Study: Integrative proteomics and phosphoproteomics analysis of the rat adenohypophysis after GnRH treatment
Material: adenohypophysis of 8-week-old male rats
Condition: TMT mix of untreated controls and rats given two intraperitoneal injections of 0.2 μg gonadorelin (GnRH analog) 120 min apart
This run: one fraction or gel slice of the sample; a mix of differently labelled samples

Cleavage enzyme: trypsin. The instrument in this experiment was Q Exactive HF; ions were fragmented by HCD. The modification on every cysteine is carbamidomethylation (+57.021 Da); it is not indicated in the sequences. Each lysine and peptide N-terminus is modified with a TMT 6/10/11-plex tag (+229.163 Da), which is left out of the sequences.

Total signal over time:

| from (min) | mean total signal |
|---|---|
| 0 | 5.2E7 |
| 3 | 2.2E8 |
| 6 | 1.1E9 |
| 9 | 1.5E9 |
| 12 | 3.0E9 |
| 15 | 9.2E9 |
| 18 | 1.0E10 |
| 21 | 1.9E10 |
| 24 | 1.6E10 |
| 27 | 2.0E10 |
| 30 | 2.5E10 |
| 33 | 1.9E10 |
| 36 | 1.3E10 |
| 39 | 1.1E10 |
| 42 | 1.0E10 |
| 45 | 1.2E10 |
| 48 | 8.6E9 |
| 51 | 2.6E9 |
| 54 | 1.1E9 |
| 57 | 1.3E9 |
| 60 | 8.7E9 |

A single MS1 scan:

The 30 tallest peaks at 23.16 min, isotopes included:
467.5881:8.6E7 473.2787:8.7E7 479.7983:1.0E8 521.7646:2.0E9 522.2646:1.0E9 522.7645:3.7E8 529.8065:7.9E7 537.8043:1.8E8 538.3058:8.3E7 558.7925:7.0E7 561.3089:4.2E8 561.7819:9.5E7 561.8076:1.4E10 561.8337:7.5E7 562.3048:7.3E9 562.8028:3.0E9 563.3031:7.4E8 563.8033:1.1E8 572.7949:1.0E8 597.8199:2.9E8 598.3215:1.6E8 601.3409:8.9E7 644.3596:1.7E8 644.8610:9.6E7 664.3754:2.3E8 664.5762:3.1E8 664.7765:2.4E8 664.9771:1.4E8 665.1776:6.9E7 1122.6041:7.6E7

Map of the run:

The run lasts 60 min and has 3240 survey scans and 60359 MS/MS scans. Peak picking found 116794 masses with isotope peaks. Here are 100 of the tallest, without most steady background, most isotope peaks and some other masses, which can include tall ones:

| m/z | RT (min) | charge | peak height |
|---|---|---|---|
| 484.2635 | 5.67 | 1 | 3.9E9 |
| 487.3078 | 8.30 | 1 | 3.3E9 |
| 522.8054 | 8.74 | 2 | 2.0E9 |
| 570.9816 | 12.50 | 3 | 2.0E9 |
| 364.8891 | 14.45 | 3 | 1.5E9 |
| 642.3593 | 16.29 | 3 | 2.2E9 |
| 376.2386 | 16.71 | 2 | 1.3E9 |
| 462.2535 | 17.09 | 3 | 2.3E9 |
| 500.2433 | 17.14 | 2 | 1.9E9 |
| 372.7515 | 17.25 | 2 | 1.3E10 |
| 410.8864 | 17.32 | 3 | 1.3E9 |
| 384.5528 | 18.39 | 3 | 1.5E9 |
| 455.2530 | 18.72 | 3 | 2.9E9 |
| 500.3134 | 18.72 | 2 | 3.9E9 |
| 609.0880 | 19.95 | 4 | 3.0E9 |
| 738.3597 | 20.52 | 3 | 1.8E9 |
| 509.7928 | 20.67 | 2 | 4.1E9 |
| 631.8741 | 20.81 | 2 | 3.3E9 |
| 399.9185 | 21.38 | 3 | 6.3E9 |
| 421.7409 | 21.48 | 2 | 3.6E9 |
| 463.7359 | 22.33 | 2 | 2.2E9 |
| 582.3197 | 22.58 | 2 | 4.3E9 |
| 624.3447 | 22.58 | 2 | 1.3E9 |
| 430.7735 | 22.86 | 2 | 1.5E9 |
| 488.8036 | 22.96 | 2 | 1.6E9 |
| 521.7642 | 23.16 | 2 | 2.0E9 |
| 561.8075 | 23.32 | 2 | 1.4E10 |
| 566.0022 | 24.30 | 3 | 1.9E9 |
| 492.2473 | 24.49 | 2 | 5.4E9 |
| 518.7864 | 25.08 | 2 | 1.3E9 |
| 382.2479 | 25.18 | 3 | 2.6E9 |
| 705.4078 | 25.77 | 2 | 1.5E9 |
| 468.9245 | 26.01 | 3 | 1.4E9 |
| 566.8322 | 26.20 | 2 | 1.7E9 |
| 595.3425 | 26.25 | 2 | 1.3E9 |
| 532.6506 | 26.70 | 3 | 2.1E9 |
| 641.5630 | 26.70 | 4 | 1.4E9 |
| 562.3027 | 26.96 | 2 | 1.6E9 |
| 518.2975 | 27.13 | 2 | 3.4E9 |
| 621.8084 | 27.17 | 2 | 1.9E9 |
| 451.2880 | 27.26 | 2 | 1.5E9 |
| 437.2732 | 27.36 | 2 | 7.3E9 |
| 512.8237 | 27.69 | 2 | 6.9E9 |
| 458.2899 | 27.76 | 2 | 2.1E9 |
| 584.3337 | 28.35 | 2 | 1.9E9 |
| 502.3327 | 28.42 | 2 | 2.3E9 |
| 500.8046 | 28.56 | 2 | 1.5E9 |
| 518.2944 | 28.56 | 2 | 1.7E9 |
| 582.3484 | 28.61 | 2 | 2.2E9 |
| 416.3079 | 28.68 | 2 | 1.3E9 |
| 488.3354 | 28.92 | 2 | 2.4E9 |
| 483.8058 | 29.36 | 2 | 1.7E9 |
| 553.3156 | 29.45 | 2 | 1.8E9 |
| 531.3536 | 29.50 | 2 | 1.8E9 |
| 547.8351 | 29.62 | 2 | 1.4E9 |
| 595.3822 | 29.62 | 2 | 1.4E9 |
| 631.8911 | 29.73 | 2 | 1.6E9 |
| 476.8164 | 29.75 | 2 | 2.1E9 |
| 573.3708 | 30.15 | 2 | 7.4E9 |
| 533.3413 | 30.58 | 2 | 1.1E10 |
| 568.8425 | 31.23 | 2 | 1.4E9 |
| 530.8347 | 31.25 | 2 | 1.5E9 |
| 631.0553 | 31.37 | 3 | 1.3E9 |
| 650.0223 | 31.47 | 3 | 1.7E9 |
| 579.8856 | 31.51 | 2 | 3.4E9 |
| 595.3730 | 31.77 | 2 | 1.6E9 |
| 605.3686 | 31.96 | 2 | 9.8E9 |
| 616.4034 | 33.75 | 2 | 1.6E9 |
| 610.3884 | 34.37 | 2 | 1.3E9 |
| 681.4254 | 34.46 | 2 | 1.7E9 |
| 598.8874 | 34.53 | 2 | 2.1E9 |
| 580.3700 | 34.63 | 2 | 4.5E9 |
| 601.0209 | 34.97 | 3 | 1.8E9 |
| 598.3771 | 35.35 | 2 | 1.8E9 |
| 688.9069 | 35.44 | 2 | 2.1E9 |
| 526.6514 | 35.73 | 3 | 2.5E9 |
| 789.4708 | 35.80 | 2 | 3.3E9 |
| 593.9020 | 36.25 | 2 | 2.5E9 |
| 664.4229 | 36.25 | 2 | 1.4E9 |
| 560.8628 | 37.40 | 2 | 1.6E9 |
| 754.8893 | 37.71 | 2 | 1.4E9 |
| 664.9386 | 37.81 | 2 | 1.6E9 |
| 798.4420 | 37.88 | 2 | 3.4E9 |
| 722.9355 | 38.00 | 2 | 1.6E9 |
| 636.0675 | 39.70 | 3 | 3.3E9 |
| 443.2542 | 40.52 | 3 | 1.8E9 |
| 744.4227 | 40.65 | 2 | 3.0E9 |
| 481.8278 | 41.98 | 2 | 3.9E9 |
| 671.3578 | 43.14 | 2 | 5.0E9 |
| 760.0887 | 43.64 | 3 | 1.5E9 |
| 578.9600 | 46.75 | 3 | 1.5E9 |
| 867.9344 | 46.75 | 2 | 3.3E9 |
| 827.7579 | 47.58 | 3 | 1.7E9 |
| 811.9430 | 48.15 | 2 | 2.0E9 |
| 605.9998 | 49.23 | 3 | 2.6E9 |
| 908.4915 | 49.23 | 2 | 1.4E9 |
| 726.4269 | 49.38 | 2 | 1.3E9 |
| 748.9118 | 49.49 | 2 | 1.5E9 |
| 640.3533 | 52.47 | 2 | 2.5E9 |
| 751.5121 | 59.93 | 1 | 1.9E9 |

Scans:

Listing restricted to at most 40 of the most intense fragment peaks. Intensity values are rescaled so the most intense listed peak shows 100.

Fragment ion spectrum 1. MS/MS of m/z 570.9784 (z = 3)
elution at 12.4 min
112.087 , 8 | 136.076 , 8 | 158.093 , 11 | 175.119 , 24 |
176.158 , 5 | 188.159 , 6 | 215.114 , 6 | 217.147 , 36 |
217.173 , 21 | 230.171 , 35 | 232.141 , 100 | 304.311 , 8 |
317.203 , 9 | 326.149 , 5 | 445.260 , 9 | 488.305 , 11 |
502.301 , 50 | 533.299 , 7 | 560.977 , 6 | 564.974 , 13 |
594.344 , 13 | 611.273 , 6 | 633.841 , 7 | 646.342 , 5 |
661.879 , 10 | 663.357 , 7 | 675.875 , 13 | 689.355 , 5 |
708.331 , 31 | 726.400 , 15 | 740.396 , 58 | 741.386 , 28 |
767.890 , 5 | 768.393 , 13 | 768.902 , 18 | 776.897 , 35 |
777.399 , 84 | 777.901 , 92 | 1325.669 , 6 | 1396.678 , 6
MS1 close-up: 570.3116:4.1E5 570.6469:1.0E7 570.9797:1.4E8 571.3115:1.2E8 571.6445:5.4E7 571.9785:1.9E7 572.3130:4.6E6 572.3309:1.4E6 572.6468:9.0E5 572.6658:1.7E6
Best candidate: SQSNKPSYEGR
Conf.: 0.99
What each peak is:
mz,ion
175.119,y(1)
232.141,y(2)
611.273,y(5)
708.331,y(6)
533.299,y(7)²⁺
633.841,y(9)²⁺
317.203,b(1)
445.260,b(2)
646.342,b(4)
502.301,b(5)²⁺
594.344,b(7)²⁺
675.875,b(8)²⁺
740.396,b(9)²⁺
768.902,b(10)²⁺
158.093,y(1)-NH3
215.114,y(2)-NH3
689.355,y(10)-NH3²⁺
564.974,precursor-H2O³⁺
112.087,imm(R-NH3)
136.076,imm(Y)
230.171,intact tag

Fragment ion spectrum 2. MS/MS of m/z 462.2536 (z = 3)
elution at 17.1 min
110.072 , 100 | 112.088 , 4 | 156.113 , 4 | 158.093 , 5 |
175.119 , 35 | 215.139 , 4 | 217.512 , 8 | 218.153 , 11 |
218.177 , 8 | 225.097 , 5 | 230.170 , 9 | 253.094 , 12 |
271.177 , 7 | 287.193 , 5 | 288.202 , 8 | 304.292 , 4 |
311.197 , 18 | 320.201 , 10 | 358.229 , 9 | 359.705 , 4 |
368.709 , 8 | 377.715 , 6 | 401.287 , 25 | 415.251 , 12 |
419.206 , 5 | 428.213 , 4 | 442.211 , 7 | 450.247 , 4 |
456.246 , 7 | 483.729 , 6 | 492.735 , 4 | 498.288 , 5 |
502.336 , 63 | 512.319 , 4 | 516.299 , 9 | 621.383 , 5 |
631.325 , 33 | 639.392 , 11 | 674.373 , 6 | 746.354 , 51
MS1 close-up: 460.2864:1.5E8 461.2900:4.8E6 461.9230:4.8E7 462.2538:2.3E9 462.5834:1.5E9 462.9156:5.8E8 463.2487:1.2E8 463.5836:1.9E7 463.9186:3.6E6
Best candidate: GAGTDDHTLIR
Conf.: 0.99
What each peak is:
mz,ion
175.119,y(1)
288.202,y(2)
401.287,y(3)
502.336,y(4)
639.392,y(5)
320.201,y(5)²⁺
377.715,y(6)²⁺
287.193,b(1)
358.229,b(2)
415.251,b(3)
516.299,b(4)
631.325,b(5)
746.354,b(6)
442.211,b(7)²⁺
492.735,b(8)²⁺
158.093,y(1)-NH3
271.177,y(2)-NH3
621.383,y(5)-H2O
311.197,y(5)-H2O²⁺
368.709,y(6)-H2O²⁺
498.288,b(4)-H2O
483.729,b(8)-H2O²⁺
456.246,precursor-H2O³⁺
215.139,internal TL
225.097,internal DH-CO
253.094,internal DH
110.072,imm(H)
112.088,imm(R-NH3)
230.170,intact tag

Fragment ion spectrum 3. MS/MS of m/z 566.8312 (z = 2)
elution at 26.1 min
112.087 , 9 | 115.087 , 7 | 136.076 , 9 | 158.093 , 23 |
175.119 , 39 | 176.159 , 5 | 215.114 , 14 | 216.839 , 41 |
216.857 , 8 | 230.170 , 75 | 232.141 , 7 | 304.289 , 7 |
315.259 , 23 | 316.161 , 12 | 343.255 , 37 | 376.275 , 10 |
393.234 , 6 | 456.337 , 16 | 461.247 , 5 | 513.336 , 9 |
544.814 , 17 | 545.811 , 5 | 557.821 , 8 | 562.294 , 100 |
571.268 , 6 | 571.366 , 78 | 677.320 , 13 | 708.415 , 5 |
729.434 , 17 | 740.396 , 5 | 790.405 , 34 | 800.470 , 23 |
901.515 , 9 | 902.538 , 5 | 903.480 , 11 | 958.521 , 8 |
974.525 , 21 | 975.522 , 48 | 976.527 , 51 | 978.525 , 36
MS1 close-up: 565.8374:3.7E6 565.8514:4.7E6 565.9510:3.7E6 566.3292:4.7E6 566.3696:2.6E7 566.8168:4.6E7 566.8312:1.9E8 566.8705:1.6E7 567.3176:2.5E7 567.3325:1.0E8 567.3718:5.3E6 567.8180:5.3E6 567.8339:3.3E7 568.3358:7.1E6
Best candidate: ILDTGATGR
Conf.: 0.99
What each peak is:
mz,ion
175.119,y(1)
232.141,y(2)
461.247,y(5)
562.294,y(6)
677.320,y(7)
790.405,y(8)
343.255,b(1)
456.337,b(2)
571.366,b(3)
729.434,b(5)
800.470,b(6)
901.515,b(7)
158.093,y(1)-NH3
215.114,y(2)-NH3
316.161,y(3)-NH3
315.259,a(1)
557.821,precursor-H2O²⁺
112.087,imm(R-NH3)
230.170,intact tag

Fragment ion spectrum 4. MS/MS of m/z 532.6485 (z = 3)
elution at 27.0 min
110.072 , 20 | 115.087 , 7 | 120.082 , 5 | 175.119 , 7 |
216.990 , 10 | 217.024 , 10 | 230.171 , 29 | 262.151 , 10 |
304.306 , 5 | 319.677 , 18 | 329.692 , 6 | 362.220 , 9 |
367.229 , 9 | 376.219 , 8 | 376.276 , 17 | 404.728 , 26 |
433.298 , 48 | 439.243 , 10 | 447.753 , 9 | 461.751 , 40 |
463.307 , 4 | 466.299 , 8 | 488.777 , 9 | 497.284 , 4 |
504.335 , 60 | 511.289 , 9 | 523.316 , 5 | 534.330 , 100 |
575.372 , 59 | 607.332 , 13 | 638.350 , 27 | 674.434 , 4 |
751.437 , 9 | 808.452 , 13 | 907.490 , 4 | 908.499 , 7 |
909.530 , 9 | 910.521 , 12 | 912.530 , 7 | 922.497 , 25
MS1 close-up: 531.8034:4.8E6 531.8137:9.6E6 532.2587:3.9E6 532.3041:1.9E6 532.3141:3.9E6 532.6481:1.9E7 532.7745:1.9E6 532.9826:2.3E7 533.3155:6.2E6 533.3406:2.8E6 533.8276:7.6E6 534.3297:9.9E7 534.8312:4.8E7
Best candidate: HVGDLGNVAAGK
Conf.: 0.99
What each peak is:
mz,ion
376.276,y(1)
433.298,y(2)
504.335,y(3)
575.372,y(4)
367.229,b(1)
466.299,b(2)
523.316,b(3)
638.350,b(4)
319.677,b(4)²⁺
751.437,b(5)
376.219,b(5)²⁺
808.452,b(6)
404.728,b(6)²⁺
922.497,b(7)
461.751,b(7)²⁺
511.289,b(8)²⁺
110.072,imm(H)
230.171,intact tag

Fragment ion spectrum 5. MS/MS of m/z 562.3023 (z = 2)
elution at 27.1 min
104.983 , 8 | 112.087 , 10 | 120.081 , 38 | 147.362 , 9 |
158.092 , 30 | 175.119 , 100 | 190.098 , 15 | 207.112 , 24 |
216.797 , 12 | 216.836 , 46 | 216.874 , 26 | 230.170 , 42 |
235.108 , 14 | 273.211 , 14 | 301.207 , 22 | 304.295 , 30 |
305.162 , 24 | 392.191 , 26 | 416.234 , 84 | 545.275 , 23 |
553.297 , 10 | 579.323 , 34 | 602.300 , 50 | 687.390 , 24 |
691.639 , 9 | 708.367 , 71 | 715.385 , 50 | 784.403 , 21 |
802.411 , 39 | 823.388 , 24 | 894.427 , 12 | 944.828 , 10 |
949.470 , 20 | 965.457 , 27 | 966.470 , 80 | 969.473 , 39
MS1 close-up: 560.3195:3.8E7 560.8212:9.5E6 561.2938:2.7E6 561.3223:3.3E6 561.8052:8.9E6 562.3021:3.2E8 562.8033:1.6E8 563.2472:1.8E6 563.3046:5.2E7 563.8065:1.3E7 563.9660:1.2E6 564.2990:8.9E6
Best candidate: ADEGISFR
Conf.: 0.99
What each peak is:
mz,ion
175.119,y(1)
579.323,y(5)
708.367,y(6)
823.388,y(7)
301.207,b(1)
416.234,b(2)
545.275,b(3)
602.300,b(4)
715.385,b(5)
802.411,b(6)
949.470,b(7)
158.092,y(1)-NH3
305.162,y(2)-NH3
392.191,y(3)-NH3
784.403,b(6)-H2O
273.211,a(1)
687.390,a(5)
553.297,precursor-H2O²⁺
207.112,internal SF-CO
235.108,internal SF
112.087,imm(R-NH3)
120.081,imm(F)
230.170,intact tag

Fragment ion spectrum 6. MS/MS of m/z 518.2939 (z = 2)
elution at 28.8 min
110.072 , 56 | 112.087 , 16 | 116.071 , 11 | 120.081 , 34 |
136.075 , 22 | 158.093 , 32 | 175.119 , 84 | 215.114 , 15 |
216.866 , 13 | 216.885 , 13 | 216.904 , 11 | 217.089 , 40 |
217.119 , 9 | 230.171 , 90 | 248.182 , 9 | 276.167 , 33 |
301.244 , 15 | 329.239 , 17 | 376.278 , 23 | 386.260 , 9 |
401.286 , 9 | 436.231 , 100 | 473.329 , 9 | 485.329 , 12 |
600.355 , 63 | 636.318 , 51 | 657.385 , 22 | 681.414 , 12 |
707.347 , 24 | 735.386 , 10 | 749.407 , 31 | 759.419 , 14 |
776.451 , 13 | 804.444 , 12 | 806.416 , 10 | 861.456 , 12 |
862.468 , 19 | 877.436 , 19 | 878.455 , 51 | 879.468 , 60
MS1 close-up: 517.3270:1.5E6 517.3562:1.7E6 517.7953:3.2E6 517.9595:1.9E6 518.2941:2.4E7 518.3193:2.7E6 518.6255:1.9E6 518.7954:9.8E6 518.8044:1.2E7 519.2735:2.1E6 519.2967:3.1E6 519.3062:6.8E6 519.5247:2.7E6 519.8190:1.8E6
Best candidate: VGVN(+0.98)GFGR
Conf.: 0.99
What each peak is:
mz,ion
175.119,y(1)
436.231,y(4)
707.347,y(7)
329.239,b(1)
386.260,b(2)
485.329,b(3)
600.355,b(4)
804.444,b(6)
158.093,y(1)-NH3
215.114,y(2)-NH3
301.244,a(1)
776.451,a(6)
112.087,imm(R-NH3)
120.081,imm(F)
230.171,intact tag

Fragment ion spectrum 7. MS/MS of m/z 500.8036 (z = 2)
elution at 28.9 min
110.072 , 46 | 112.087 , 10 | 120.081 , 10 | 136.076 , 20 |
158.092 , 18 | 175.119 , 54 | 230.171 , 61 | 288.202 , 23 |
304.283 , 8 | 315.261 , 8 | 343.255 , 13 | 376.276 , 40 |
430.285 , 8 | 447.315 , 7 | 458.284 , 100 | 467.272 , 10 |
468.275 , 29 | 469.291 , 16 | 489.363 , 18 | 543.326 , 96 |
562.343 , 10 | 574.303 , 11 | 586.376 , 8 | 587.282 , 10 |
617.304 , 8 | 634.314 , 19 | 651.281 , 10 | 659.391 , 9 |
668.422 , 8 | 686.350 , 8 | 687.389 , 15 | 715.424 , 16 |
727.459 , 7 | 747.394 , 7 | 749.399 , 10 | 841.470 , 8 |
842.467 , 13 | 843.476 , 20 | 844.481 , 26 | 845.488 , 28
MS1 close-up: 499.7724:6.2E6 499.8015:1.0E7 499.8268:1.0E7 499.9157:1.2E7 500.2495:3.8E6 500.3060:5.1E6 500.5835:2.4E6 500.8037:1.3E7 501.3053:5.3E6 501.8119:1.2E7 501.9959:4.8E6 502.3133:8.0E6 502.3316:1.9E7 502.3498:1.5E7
Best candidate: LDPITGR
Conf.: 0.90
What each peak is:
mz,ion
175.119,y(1)
543.326,y(5)
343.255,b(1)
458.284,b(2)
668.422,b(4)
158.092,y(1)-NH3
315.261,a(1)
430.285,a(2)
112.087,imm(R-NH3)
230.171,intact tag

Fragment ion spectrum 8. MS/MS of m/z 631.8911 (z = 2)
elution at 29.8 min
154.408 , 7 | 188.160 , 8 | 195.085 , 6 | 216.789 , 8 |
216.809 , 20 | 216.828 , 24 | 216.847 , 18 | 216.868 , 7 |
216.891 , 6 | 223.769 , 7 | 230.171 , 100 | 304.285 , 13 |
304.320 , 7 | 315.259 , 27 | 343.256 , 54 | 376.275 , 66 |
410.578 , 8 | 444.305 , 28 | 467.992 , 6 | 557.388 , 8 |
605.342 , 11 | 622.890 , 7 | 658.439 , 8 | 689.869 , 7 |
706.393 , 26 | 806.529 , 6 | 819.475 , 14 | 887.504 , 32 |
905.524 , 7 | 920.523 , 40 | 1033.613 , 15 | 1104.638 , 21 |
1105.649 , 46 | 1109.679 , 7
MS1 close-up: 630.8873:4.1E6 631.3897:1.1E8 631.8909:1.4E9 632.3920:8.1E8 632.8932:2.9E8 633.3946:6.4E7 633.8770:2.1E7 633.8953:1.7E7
Best candidate: ITITNDK
Conf.: 0.95
What each peak is:
mz,ion
376.275,y(1)
605.342,y(3)
706.393,y(4)
819.475,y(5)
920.523,y(6)
343.256,b(1)
444.305,b(2)
557.388,b(3)
658.439,b(4)
887.504,b(6)
315.259,a(1)
622.890,precursor-H2O²⁺
230.171,intact tag

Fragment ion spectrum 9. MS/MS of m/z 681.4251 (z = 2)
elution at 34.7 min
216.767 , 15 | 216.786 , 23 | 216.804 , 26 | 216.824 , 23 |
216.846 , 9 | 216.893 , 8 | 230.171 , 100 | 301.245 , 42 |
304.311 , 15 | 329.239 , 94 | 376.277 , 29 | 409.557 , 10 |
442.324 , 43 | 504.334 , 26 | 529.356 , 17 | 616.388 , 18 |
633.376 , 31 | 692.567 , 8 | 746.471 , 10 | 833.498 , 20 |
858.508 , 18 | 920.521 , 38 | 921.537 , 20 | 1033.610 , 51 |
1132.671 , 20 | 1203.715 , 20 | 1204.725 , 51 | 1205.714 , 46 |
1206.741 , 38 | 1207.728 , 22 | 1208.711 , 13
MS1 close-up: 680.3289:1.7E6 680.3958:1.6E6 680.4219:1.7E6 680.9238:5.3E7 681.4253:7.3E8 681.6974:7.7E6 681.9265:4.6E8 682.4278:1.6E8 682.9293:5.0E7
Best candidate: VISSIEQK
Conf.: 0.90
Competing matches: VLSSIEQK (0.05)
These differ only by I and L, which have the same mass.
What each peak is, taking the likeliest candidate:
mz,ion
376.277,y(1)
504.334,y(2)
633.376,y(3)
746.471,y(4)
833.498,y(5)
920.521,y(6)
1033.610,y(7)
329.239,b(1)
442.324,b(2)
529.356,b(3)
616.388,b(4)
858.508,b(6)
301.245,a(1)
230.171,intact tag

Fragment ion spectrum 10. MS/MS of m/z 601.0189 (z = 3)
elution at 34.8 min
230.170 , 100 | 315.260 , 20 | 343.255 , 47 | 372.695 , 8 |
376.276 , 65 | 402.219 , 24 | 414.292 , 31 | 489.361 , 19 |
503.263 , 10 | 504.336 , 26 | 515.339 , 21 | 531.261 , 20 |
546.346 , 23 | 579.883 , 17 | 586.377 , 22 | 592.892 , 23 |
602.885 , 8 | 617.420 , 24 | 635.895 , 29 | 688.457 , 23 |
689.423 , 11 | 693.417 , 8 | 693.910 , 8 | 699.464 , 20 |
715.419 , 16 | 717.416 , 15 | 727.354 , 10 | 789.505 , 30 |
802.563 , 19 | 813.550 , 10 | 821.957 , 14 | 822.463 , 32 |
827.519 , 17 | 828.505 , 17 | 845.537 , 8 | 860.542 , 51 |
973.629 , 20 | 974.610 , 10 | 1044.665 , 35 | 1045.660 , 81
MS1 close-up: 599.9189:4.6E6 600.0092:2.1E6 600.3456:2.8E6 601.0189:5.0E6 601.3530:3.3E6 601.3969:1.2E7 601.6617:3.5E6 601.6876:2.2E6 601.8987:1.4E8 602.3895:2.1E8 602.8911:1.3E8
Best candidate: ADDGRPFPQVIK
Conf.: 0.99
What each peak is:
mz,ion
376.276,y(1)
489.361,y(2)
635.895,y(9)²⁺
531.261,b(3)
372.695,b(5)²⁺
699.464,y(4)-NH3
727.354,b(5)-NH3
503.263,a(3)
230.170,intact tag
Likely interfering peptide: LATALQK (2+, m/z 601.90): b(2) 414.292, y(2) 504.336, b(3) 515.339, b(4) 586.377, y(3) 617.420, y(4) 688.457, y(5) 789.505, b(6) 827.519, y(6) 860.542

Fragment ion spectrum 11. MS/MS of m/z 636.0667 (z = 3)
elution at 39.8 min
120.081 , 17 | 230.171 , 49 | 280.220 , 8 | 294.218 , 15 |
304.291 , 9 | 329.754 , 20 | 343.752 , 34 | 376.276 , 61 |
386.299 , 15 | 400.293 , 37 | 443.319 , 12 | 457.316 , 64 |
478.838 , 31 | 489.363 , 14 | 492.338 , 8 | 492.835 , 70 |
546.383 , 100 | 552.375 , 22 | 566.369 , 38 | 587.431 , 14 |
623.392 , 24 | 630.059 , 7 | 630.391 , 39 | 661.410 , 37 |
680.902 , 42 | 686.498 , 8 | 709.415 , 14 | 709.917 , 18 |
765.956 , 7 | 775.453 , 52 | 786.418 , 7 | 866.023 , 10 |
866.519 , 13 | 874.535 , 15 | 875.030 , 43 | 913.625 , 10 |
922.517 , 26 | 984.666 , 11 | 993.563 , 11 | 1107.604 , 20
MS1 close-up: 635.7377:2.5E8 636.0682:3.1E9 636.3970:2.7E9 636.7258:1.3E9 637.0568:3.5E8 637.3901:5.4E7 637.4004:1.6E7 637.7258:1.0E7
Best candidate: KVINAFNDGLK
Conf.: 0.99
What each peak is:
mz,ion
376.276,y(1)
489.363,y(2)
546.383,y(3)
661.410,y(4)
775.453,y(5)
922.517,y(6)
993.563,y(7)
1107.604,y(8)
587.431,b(1)
294.218,b(1)²⁺
686.498,b(2)
343.752,b(2)²⁺
400.293,b(3)²⁺
913.625,b(4)
457.316,b(4)²⁺
984.666,b(5)
492.835,b(5)²⁺
566.369,b(6)²⁺
623.392,b(7)²⁺
680.902,b(8)²⁺
709.415,b(9)²⁺
765.956,b(10)²⁺
630.059,precursor-H2O³⁺
630.391,precursor-NH3³⁺
120.081,imm(F)
230.171,intact tag
709.917,b(9)²⁺+i

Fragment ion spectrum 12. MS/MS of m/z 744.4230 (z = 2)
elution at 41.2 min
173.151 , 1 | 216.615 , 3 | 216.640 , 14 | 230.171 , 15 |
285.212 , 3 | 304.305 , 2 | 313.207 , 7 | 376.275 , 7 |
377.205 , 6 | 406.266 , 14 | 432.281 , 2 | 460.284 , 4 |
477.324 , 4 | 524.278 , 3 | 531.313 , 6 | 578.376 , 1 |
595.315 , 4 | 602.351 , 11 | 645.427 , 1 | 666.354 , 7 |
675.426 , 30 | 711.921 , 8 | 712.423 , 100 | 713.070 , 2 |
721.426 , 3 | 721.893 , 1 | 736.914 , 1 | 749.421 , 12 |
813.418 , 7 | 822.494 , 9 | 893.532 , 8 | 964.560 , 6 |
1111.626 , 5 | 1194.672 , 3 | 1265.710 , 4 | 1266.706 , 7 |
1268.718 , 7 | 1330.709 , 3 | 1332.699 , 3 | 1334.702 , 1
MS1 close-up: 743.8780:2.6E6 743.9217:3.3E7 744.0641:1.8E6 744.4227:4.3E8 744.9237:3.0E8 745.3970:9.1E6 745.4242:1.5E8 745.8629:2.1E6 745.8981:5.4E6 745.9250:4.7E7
Best candidate: M(+15.99)FAAFPTTK
Conf.: 0.99
What each peak is:
mz,ion
376.275,y(1)
477.324,y(2)
578.376,y(3)
675.426,y(4)
822.494,y(5)
893.532,y(6)
964.560,y(7)
1111.626,y(8)
377.205,b(1)
524.278,b(2)
595.315,b(3)
666.354,b(4)
813.418,b(5)
531.313,b(3)-CH4SO
602.351,b(4)-CH4SO
749.421,b(5)-CH4SO
712.423,precursor-CH4SO²⁺
230.171,intact tag

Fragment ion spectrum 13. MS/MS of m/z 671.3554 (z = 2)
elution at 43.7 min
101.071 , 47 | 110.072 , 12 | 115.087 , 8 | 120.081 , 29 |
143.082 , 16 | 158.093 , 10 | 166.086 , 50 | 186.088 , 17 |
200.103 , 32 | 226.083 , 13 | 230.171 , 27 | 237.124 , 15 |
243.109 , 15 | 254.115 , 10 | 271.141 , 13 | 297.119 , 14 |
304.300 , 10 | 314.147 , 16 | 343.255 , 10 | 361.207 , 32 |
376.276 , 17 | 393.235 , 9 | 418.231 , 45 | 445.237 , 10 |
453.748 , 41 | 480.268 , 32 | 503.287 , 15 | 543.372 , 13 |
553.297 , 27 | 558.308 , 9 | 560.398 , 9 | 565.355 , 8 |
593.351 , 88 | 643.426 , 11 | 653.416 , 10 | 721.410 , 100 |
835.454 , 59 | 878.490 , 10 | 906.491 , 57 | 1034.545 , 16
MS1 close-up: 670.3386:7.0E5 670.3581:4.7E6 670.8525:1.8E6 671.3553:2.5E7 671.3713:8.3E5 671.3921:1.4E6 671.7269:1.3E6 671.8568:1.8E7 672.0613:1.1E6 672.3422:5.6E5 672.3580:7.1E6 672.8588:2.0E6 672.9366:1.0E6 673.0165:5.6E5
Best candidate: YSIQNAQAAF
Conf.: 0.99
What each peak is:
mz,ion
166.086,y(1)
237.124,y(2)
393.235,b(1)
480.268,b(2)
593.351,b(3)
721.410,b(4)
835.454,b(5)
906.491,b(6)
1034.545,b(7)
565.355,a(3)
878.490,a(6)
115.087,internal AA-CO
143.082,internal AA
158.093,internal NA-CO
186.088,internal NA
200.103,internal AQ
243.109,internal QN
271.141,internal AQA
314.147,internal QNA
101.071,imm(Q)
120.081,imm(F)
230.171,intact tag

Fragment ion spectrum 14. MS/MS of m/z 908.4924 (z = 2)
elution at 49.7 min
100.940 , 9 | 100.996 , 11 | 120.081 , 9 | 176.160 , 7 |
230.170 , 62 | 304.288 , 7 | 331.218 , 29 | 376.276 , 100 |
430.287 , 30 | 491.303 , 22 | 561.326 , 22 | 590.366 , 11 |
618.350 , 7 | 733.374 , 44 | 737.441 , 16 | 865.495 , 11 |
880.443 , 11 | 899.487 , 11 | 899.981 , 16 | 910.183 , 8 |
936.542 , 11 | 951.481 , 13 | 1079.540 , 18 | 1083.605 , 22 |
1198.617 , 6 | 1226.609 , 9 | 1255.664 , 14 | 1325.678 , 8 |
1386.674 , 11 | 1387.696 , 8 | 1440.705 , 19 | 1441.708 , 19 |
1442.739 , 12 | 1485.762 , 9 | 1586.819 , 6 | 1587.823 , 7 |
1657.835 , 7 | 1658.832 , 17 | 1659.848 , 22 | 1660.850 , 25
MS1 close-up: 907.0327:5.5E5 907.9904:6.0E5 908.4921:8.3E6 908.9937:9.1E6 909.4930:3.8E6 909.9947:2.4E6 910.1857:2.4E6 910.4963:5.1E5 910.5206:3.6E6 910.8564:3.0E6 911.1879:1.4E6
Best candidate: TVMGDFAQFVDK
Conf.: 0.99
What each peak is:
mz,ion
376.276,y(1)
491.303,y(2)
590.366,y(3)
737.441,y(4)
865.495,y(5)
936.542,y(6)
1083.605,y(7)
1255.664,y(9)
1485.762,y(11)
331.218,b(1)
430.287,b(2)
561.326,b(3)
618.350,b(4)
733.374,b(5)
880.443,b(6)
951.481,b(7)
1079.540,b(8)
1226.609,b(9)
1325.678,b(10)
1440.705,b(11)
1198.617,a(9)
899.487,precursor-H2O²⁺
899.981,precursor-NH3²⁺
120.081,imm(F)
230.170,intact tag
1441.708,b(11)+i

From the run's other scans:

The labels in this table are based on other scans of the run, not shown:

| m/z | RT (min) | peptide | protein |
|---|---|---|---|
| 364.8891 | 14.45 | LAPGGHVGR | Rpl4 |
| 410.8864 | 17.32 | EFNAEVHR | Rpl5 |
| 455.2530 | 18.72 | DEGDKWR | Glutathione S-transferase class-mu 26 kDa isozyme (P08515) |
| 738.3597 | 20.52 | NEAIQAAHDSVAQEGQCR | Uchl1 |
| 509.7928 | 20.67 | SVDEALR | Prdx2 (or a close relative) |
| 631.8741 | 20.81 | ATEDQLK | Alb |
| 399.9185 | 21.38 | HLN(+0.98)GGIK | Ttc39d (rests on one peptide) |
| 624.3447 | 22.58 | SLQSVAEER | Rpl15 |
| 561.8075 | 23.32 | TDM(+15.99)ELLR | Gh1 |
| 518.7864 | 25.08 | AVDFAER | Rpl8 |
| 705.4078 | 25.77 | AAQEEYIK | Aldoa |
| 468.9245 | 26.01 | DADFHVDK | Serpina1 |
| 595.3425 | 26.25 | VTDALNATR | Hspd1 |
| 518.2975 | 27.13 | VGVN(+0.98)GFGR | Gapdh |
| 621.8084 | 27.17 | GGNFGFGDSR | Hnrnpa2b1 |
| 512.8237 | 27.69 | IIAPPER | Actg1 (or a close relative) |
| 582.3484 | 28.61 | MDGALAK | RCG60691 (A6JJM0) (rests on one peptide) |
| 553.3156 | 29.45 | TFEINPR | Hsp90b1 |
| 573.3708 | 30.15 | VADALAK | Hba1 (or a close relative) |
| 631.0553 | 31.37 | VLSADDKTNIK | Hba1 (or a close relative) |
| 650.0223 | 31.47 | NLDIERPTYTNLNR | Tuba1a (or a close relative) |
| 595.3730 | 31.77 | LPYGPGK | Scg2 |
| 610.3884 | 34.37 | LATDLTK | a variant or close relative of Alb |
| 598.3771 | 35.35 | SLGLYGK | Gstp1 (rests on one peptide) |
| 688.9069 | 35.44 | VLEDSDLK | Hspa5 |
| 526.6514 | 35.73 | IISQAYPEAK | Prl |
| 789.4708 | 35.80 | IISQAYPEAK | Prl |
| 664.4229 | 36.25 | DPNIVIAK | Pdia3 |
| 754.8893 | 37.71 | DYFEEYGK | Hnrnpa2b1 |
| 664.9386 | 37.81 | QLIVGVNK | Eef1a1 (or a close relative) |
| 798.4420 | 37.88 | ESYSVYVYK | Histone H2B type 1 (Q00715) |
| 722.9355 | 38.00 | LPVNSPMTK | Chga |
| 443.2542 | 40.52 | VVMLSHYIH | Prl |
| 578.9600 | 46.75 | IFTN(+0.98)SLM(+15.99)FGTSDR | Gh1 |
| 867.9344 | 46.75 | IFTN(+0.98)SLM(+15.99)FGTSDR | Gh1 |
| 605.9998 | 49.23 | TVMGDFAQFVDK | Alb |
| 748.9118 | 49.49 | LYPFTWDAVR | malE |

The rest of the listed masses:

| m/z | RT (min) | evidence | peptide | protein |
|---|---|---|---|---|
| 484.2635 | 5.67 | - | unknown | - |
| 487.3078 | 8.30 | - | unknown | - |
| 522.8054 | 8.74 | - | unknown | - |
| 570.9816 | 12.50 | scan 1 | SQSNKPSYEGR | Chgb |
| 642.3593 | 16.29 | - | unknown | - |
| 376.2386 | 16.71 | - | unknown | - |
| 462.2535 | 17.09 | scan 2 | GAGTDDHTLIR | Anxa5 |
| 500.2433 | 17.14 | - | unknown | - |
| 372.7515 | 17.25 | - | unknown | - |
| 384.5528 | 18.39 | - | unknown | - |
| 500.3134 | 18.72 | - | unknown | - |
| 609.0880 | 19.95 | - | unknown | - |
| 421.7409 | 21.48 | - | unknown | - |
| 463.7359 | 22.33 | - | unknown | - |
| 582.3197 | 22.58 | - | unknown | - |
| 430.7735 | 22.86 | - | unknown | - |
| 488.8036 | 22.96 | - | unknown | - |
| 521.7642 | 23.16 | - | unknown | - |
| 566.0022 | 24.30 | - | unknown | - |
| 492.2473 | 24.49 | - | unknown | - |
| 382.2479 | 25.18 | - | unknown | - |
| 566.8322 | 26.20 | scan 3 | ILDTGATGR | Pdia6 |
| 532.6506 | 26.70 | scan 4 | HVGDLGNVAAGK | Sod1 |
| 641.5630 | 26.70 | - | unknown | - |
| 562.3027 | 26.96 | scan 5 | ADEGISFR | Prdx1 |
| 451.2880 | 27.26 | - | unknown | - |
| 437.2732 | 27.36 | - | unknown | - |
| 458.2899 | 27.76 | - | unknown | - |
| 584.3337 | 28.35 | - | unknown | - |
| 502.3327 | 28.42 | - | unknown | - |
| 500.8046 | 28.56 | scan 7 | LDPITGR | Hnrnpd |
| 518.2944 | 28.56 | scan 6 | VGVN(+0.98)GFGR | Gapdh |
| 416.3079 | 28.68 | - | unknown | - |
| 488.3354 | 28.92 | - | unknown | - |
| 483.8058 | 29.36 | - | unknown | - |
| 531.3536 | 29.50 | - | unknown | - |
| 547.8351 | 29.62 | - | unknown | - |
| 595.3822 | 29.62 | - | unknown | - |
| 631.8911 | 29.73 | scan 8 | ITITNDK | Hspa8 (or a close relative) |
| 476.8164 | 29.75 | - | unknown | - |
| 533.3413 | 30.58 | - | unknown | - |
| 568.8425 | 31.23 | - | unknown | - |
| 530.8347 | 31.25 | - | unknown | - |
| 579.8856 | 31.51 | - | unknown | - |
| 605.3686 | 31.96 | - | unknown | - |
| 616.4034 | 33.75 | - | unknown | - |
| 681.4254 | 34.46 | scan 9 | VISSIEQK | Ywhah (or a close relative) |
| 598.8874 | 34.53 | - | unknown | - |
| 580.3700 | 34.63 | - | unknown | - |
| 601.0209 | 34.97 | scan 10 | ADDGRPFPQVIK | Aldoa |
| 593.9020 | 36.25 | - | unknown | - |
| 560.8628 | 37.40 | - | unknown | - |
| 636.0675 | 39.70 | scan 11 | KVINAFNDGLK | Hbb (or a close relative) |
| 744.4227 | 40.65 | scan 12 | M(+15.99)FAAFPTTK | Hba1 (or a close relative) |
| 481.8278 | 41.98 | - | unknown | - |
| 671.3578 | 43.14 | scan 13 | YSIQNAQAAF | Gh1 |
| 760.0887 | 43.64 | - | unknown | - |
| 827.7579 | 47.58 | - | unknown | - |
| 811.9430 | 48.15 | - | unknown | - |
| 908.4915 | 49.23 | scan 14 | TVMGDFAQFVDK | Alb |
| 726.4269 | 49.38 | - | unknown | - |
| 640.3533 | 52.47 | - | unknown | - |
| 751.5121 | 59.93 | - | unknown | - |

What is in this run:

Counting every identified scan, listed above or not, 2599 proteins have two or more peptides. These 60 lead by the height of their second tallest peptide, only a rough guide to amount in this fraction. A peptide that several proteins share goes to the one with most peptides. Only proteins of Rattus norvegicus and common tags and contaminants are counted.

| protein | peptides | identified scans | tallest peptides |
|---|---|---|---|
| Somatotropin (Gh1, P01244) | 28 | 82 | 1.4E10 5.0E9 3.3E9 |
| Actin, cytoplasmic 2 (Actg1, P63259) | 18 | 40 | 6.9E9 4.7E9 1.6E8 |
| Hemoglobin subunit alpha-1/2 (Hba1, P01946) | 24 | 88 | 7.4E9 3.0E9 1.3E9 |
| Albumin (Alb, P02770) | 28 | 75 | 3.3E9 2.6E9 1.3E9 |
| Prolactin (Prl, P01237) | 9 | 60 | 3.3E9 1.8E9 4.4E7 |
| Tubulin alpha-1A chain (Tuba1a, P68370) (or a close relative) | 16 | 49 | 2.9E9 1.7E9 3.2E8 |
| Heat shock cognate 71 kDa protein (Hspa8, P63018) | 15 | 38 | 3.2E9 1.6E9 2.9E8 |
| Fructose-bisphosphate aldolase A (Aldoa, P05065) | 7 | 30 | 1.8E9 1.5E9 8.3E8 |
| Heterogeneous nuclear ribonucleoproteins A2/B1 (Hnrnpa2b1, A7VJC2) | 7 | 20 | 1.9E9 1.4E9 8.6E8 |
| Elongation factor 1-alpha 1 (Eef1a1, P62630) | 11 | 35 | 1.6E9 1.2E9 4.2E8 |
| 60 kDa heat shock protein, mitochondrial (Hspd1, P63039) | 9 | 20 | 1.3E9 1.2E9 1.1E8 |
| Protein disulfide-isomerase A3 (Pdia3, P11598) | 16 | 43 | 1.4E9 1.1E9 1.6E8 |
| Superoxide dismutase [Cu-Zn] (Sod1, P07632) | 5 | 14 | 2.1E9 1.1E9 9.8E7 |
| Alpha-enolase (Eno1, P04764) | 12 | 25 | 1.1E9 1.0E9 7.5E8 |
| Cofilin-1 (Cfl1, P45592) | 8 | 17 | 1.1E9 9.7E8 8.5E8 |
| Large ribosomal subunit protein eL15 (Rpl15, P61314) | 5 | 9 | 1.3E9 8.0E8 1.8E8 |
| Heat shock protein HSP 90-beta (Hsp90ab1, P34058) | 19 | 40 | 1.1E9 7.9E8 1.9E8 |
| Peptidyl-prolyl cis-trans isomerase A (Ppia, P10111) | 7 | 18 | 1.1E9 7.6E8 1.2E7 |
| Glyceraldehyde-3-phosphate dehydrogenase (Gapdh, P04797) | 14 | 60 | 3.4E9 7.5E8 2.6E8 |
| Malate dehydrogenase, mitochondrial (Mdh2, P04636) | 10 | 21 | 1.2E9 7.2E8 4.4E8 |
| Endoplasmic reticulum chaperone BiP (Hspa5, P06761) | 8 | 19 | 2.1E9 7.2E8 5.0E8 |
| Heterogeneous nuclear ribonucleoprotein H2 (Hnrnph2, Q6AY09) | 7 | 17 | 7.2E8 7.0E8 1.3E8 |
| Nucleoside diphosphate kinase B (Nme2, P19804) | 5 | 18 | 7.2E8 6.3E8 4.8E8 |
| Parkinson disease protein 7 homolog (Park7, O88767) | 5 | 16 | 8.6E8 6.3E8 3.1E8 |
| Triosephosphate isomerase (Tpi1, P48500) | 9 | 25 | 6.7E8 6.0E8 1.2E8 |
| Clathrin heavy chain 1 (Cltc, P11442) | 23 | 41 | 1.1E9 5.8E8 5.0E8 |
| Pyruvate kinase PKM (Pkm, P11980) | 12 | 17 | 8.3E8 5.5E8 2.9E8 |
| Chromogranin-A (Chga, P10354) | 13 | 48 | 1.6E9 5.4E8 4.3E8 |
| Protein disulfide-isomerase A6 (Pdia6, Q63081) | 8 | 17 | 1.7E9 5.2E8 4.0E8 |
| Malectin (Mlec, Q5FVQ4) | 3 | 6 | 5.1E8 4.9E8 2.1E7 |
| Small ribosomal subunit protein uS4 (Rps9, P29314) | 3 | 6 | 6.4E8 4.9E8 2.3E6 |
| Transitional endoplasmic reticulum ATPase (Vcp, P46462) | 17 | 29 | 7.8E8 4.7E8 1.5E8 |
| Stress-70 protein, mitochondrial (Hspa9, P48721) | 11 | 18 | 8.2E8 4.7E8 3.2E8 |
| Large ribosomal subunit protein uL18 (Rpl5, P09895) | 7 | 17 | 1.3E9 4.5E8 5.8E7 |
| H1.3 linker histone, cluster member (H4f3, M0R7B4) | 4 | 8 | 1.3E9 4.5E8 2.2E7 |
| ATP synthase F(1) complex catalytic subunit beta, mitochondrial (Atp5f1b, P10719) | 8 | 25 | 8.9E8 4.4E8 3.4E8 |
| Serotransferrin (Tf, P12346) | 16 | 29 | 5.1E8 4.1E8 2.7E8 |
| Secretogranin-1 (Chgb, O35314) | 10 | 28 | 2.0E9 4.1E8 1.7E8 |
| Large ribosomal subunit protein uL4 (Rpl4, P50878) | 4 | 13 | 1.5E9 4.1E8 3.7E8 |
| ADP/ATP translocase 2 (Slc25a5, Q09073) | 3 | 8 | 6.4E8 4.1E8 7.8E7 |
| Cytochrome c oxidase subunit 6C-2 (Cox6c2, P11951) | 4 | 6 | 5.6E8 4.1E8 3.0E7 |
| Alpha-1-antiproteinase (Serpina1, P17475) | 12 | 22 | 1.4E9 3.8E8 2.7E8 |
| RNA helicase (Ddx17, A6HSS3) | 7 | 14 | 6.2E8 3.8E8 2.4E8 |
| Maltose/maltodextrin-binding periplasmic protein (malE, P0AEX9, Escherichia coli) | 17 | 38 | 1.5E9 3.7E8 1.0E8 |
| Small ribosomal subunit protein uS3 (Rps3, P62909) | 6 | 12 | 6.1E8 3.7E8 3.3E8 |
| Peroxiredoxin-1 (Prdx1, Q63716) | 5 | 12 | 1.6E9 3.7E8 1.6E7 |
| Small ribosomal subunit protein uS9 (Rps16, P62250) | 4 | 9 | 3.7E8 3.6E8 1.2E8 |
| Collagen alpha-1(I) chain (Col1a1, P02454) | 19 | 36 | 4.9E8 3.5E8 9.7E7 |
| Proteasome activator complex subunit 2 (Psme2, Q63798) | 3 | 19 | 8.6E8 3.5E8 2.6E7 |
| Protein disulfide-isomerase A4 (Pdia4, P38659) | 8 | 17 | 4.3E8 3.5E8 5.6E7 |
| Glutathione S-transferase Mu 7 (Gstm7, P08009) | 9 | 16 | 3.7E8 3.5E8 5.8E7 |
| D-dopachrome decarboxylase (Ddt, P80254) | 4 | 11 | 6.7E8 3.5E8 9.1E7 |
| Histone H2B type 1 (Q00715) | 4 | 27 | 3.4E9 3.4E8 7.7E6 |
| ATP-dependent 6-phosphofructokinase, muscle type (Pfkm, P47858) | 6 | 14 | 3.4E8 3.4E8 2.0E7 |
| Annexin A6 (Anxa6, P48037) | 12 | 20 | 6.1E8 3.3E8 3.0E8 |
| Small ribosomal subunit protein eS8 (Rps8, P62243) | 2 | 7 | 8.2E8 3.1E8 |
| Alpha-1-macroglobulin (A1m, Q63041) | 13 | 24 | 3.4E8 3.0E8 1.1E8 |
| Hypoxia up-regulated protein 1 (Hyou1, Q63617) | 8 | 23 | 1.1E9 3.0E8 1.3E8 |
| Endoplasmin (Hsp90b1, Q66HD0) | 8 | 15 | 1.8E9 3.0E8 2.8E8 |
| Fibrinogen alpha chain (Fga, P06399) | 7 | 12 | 4.5E8 3.0E8 1.4E8 |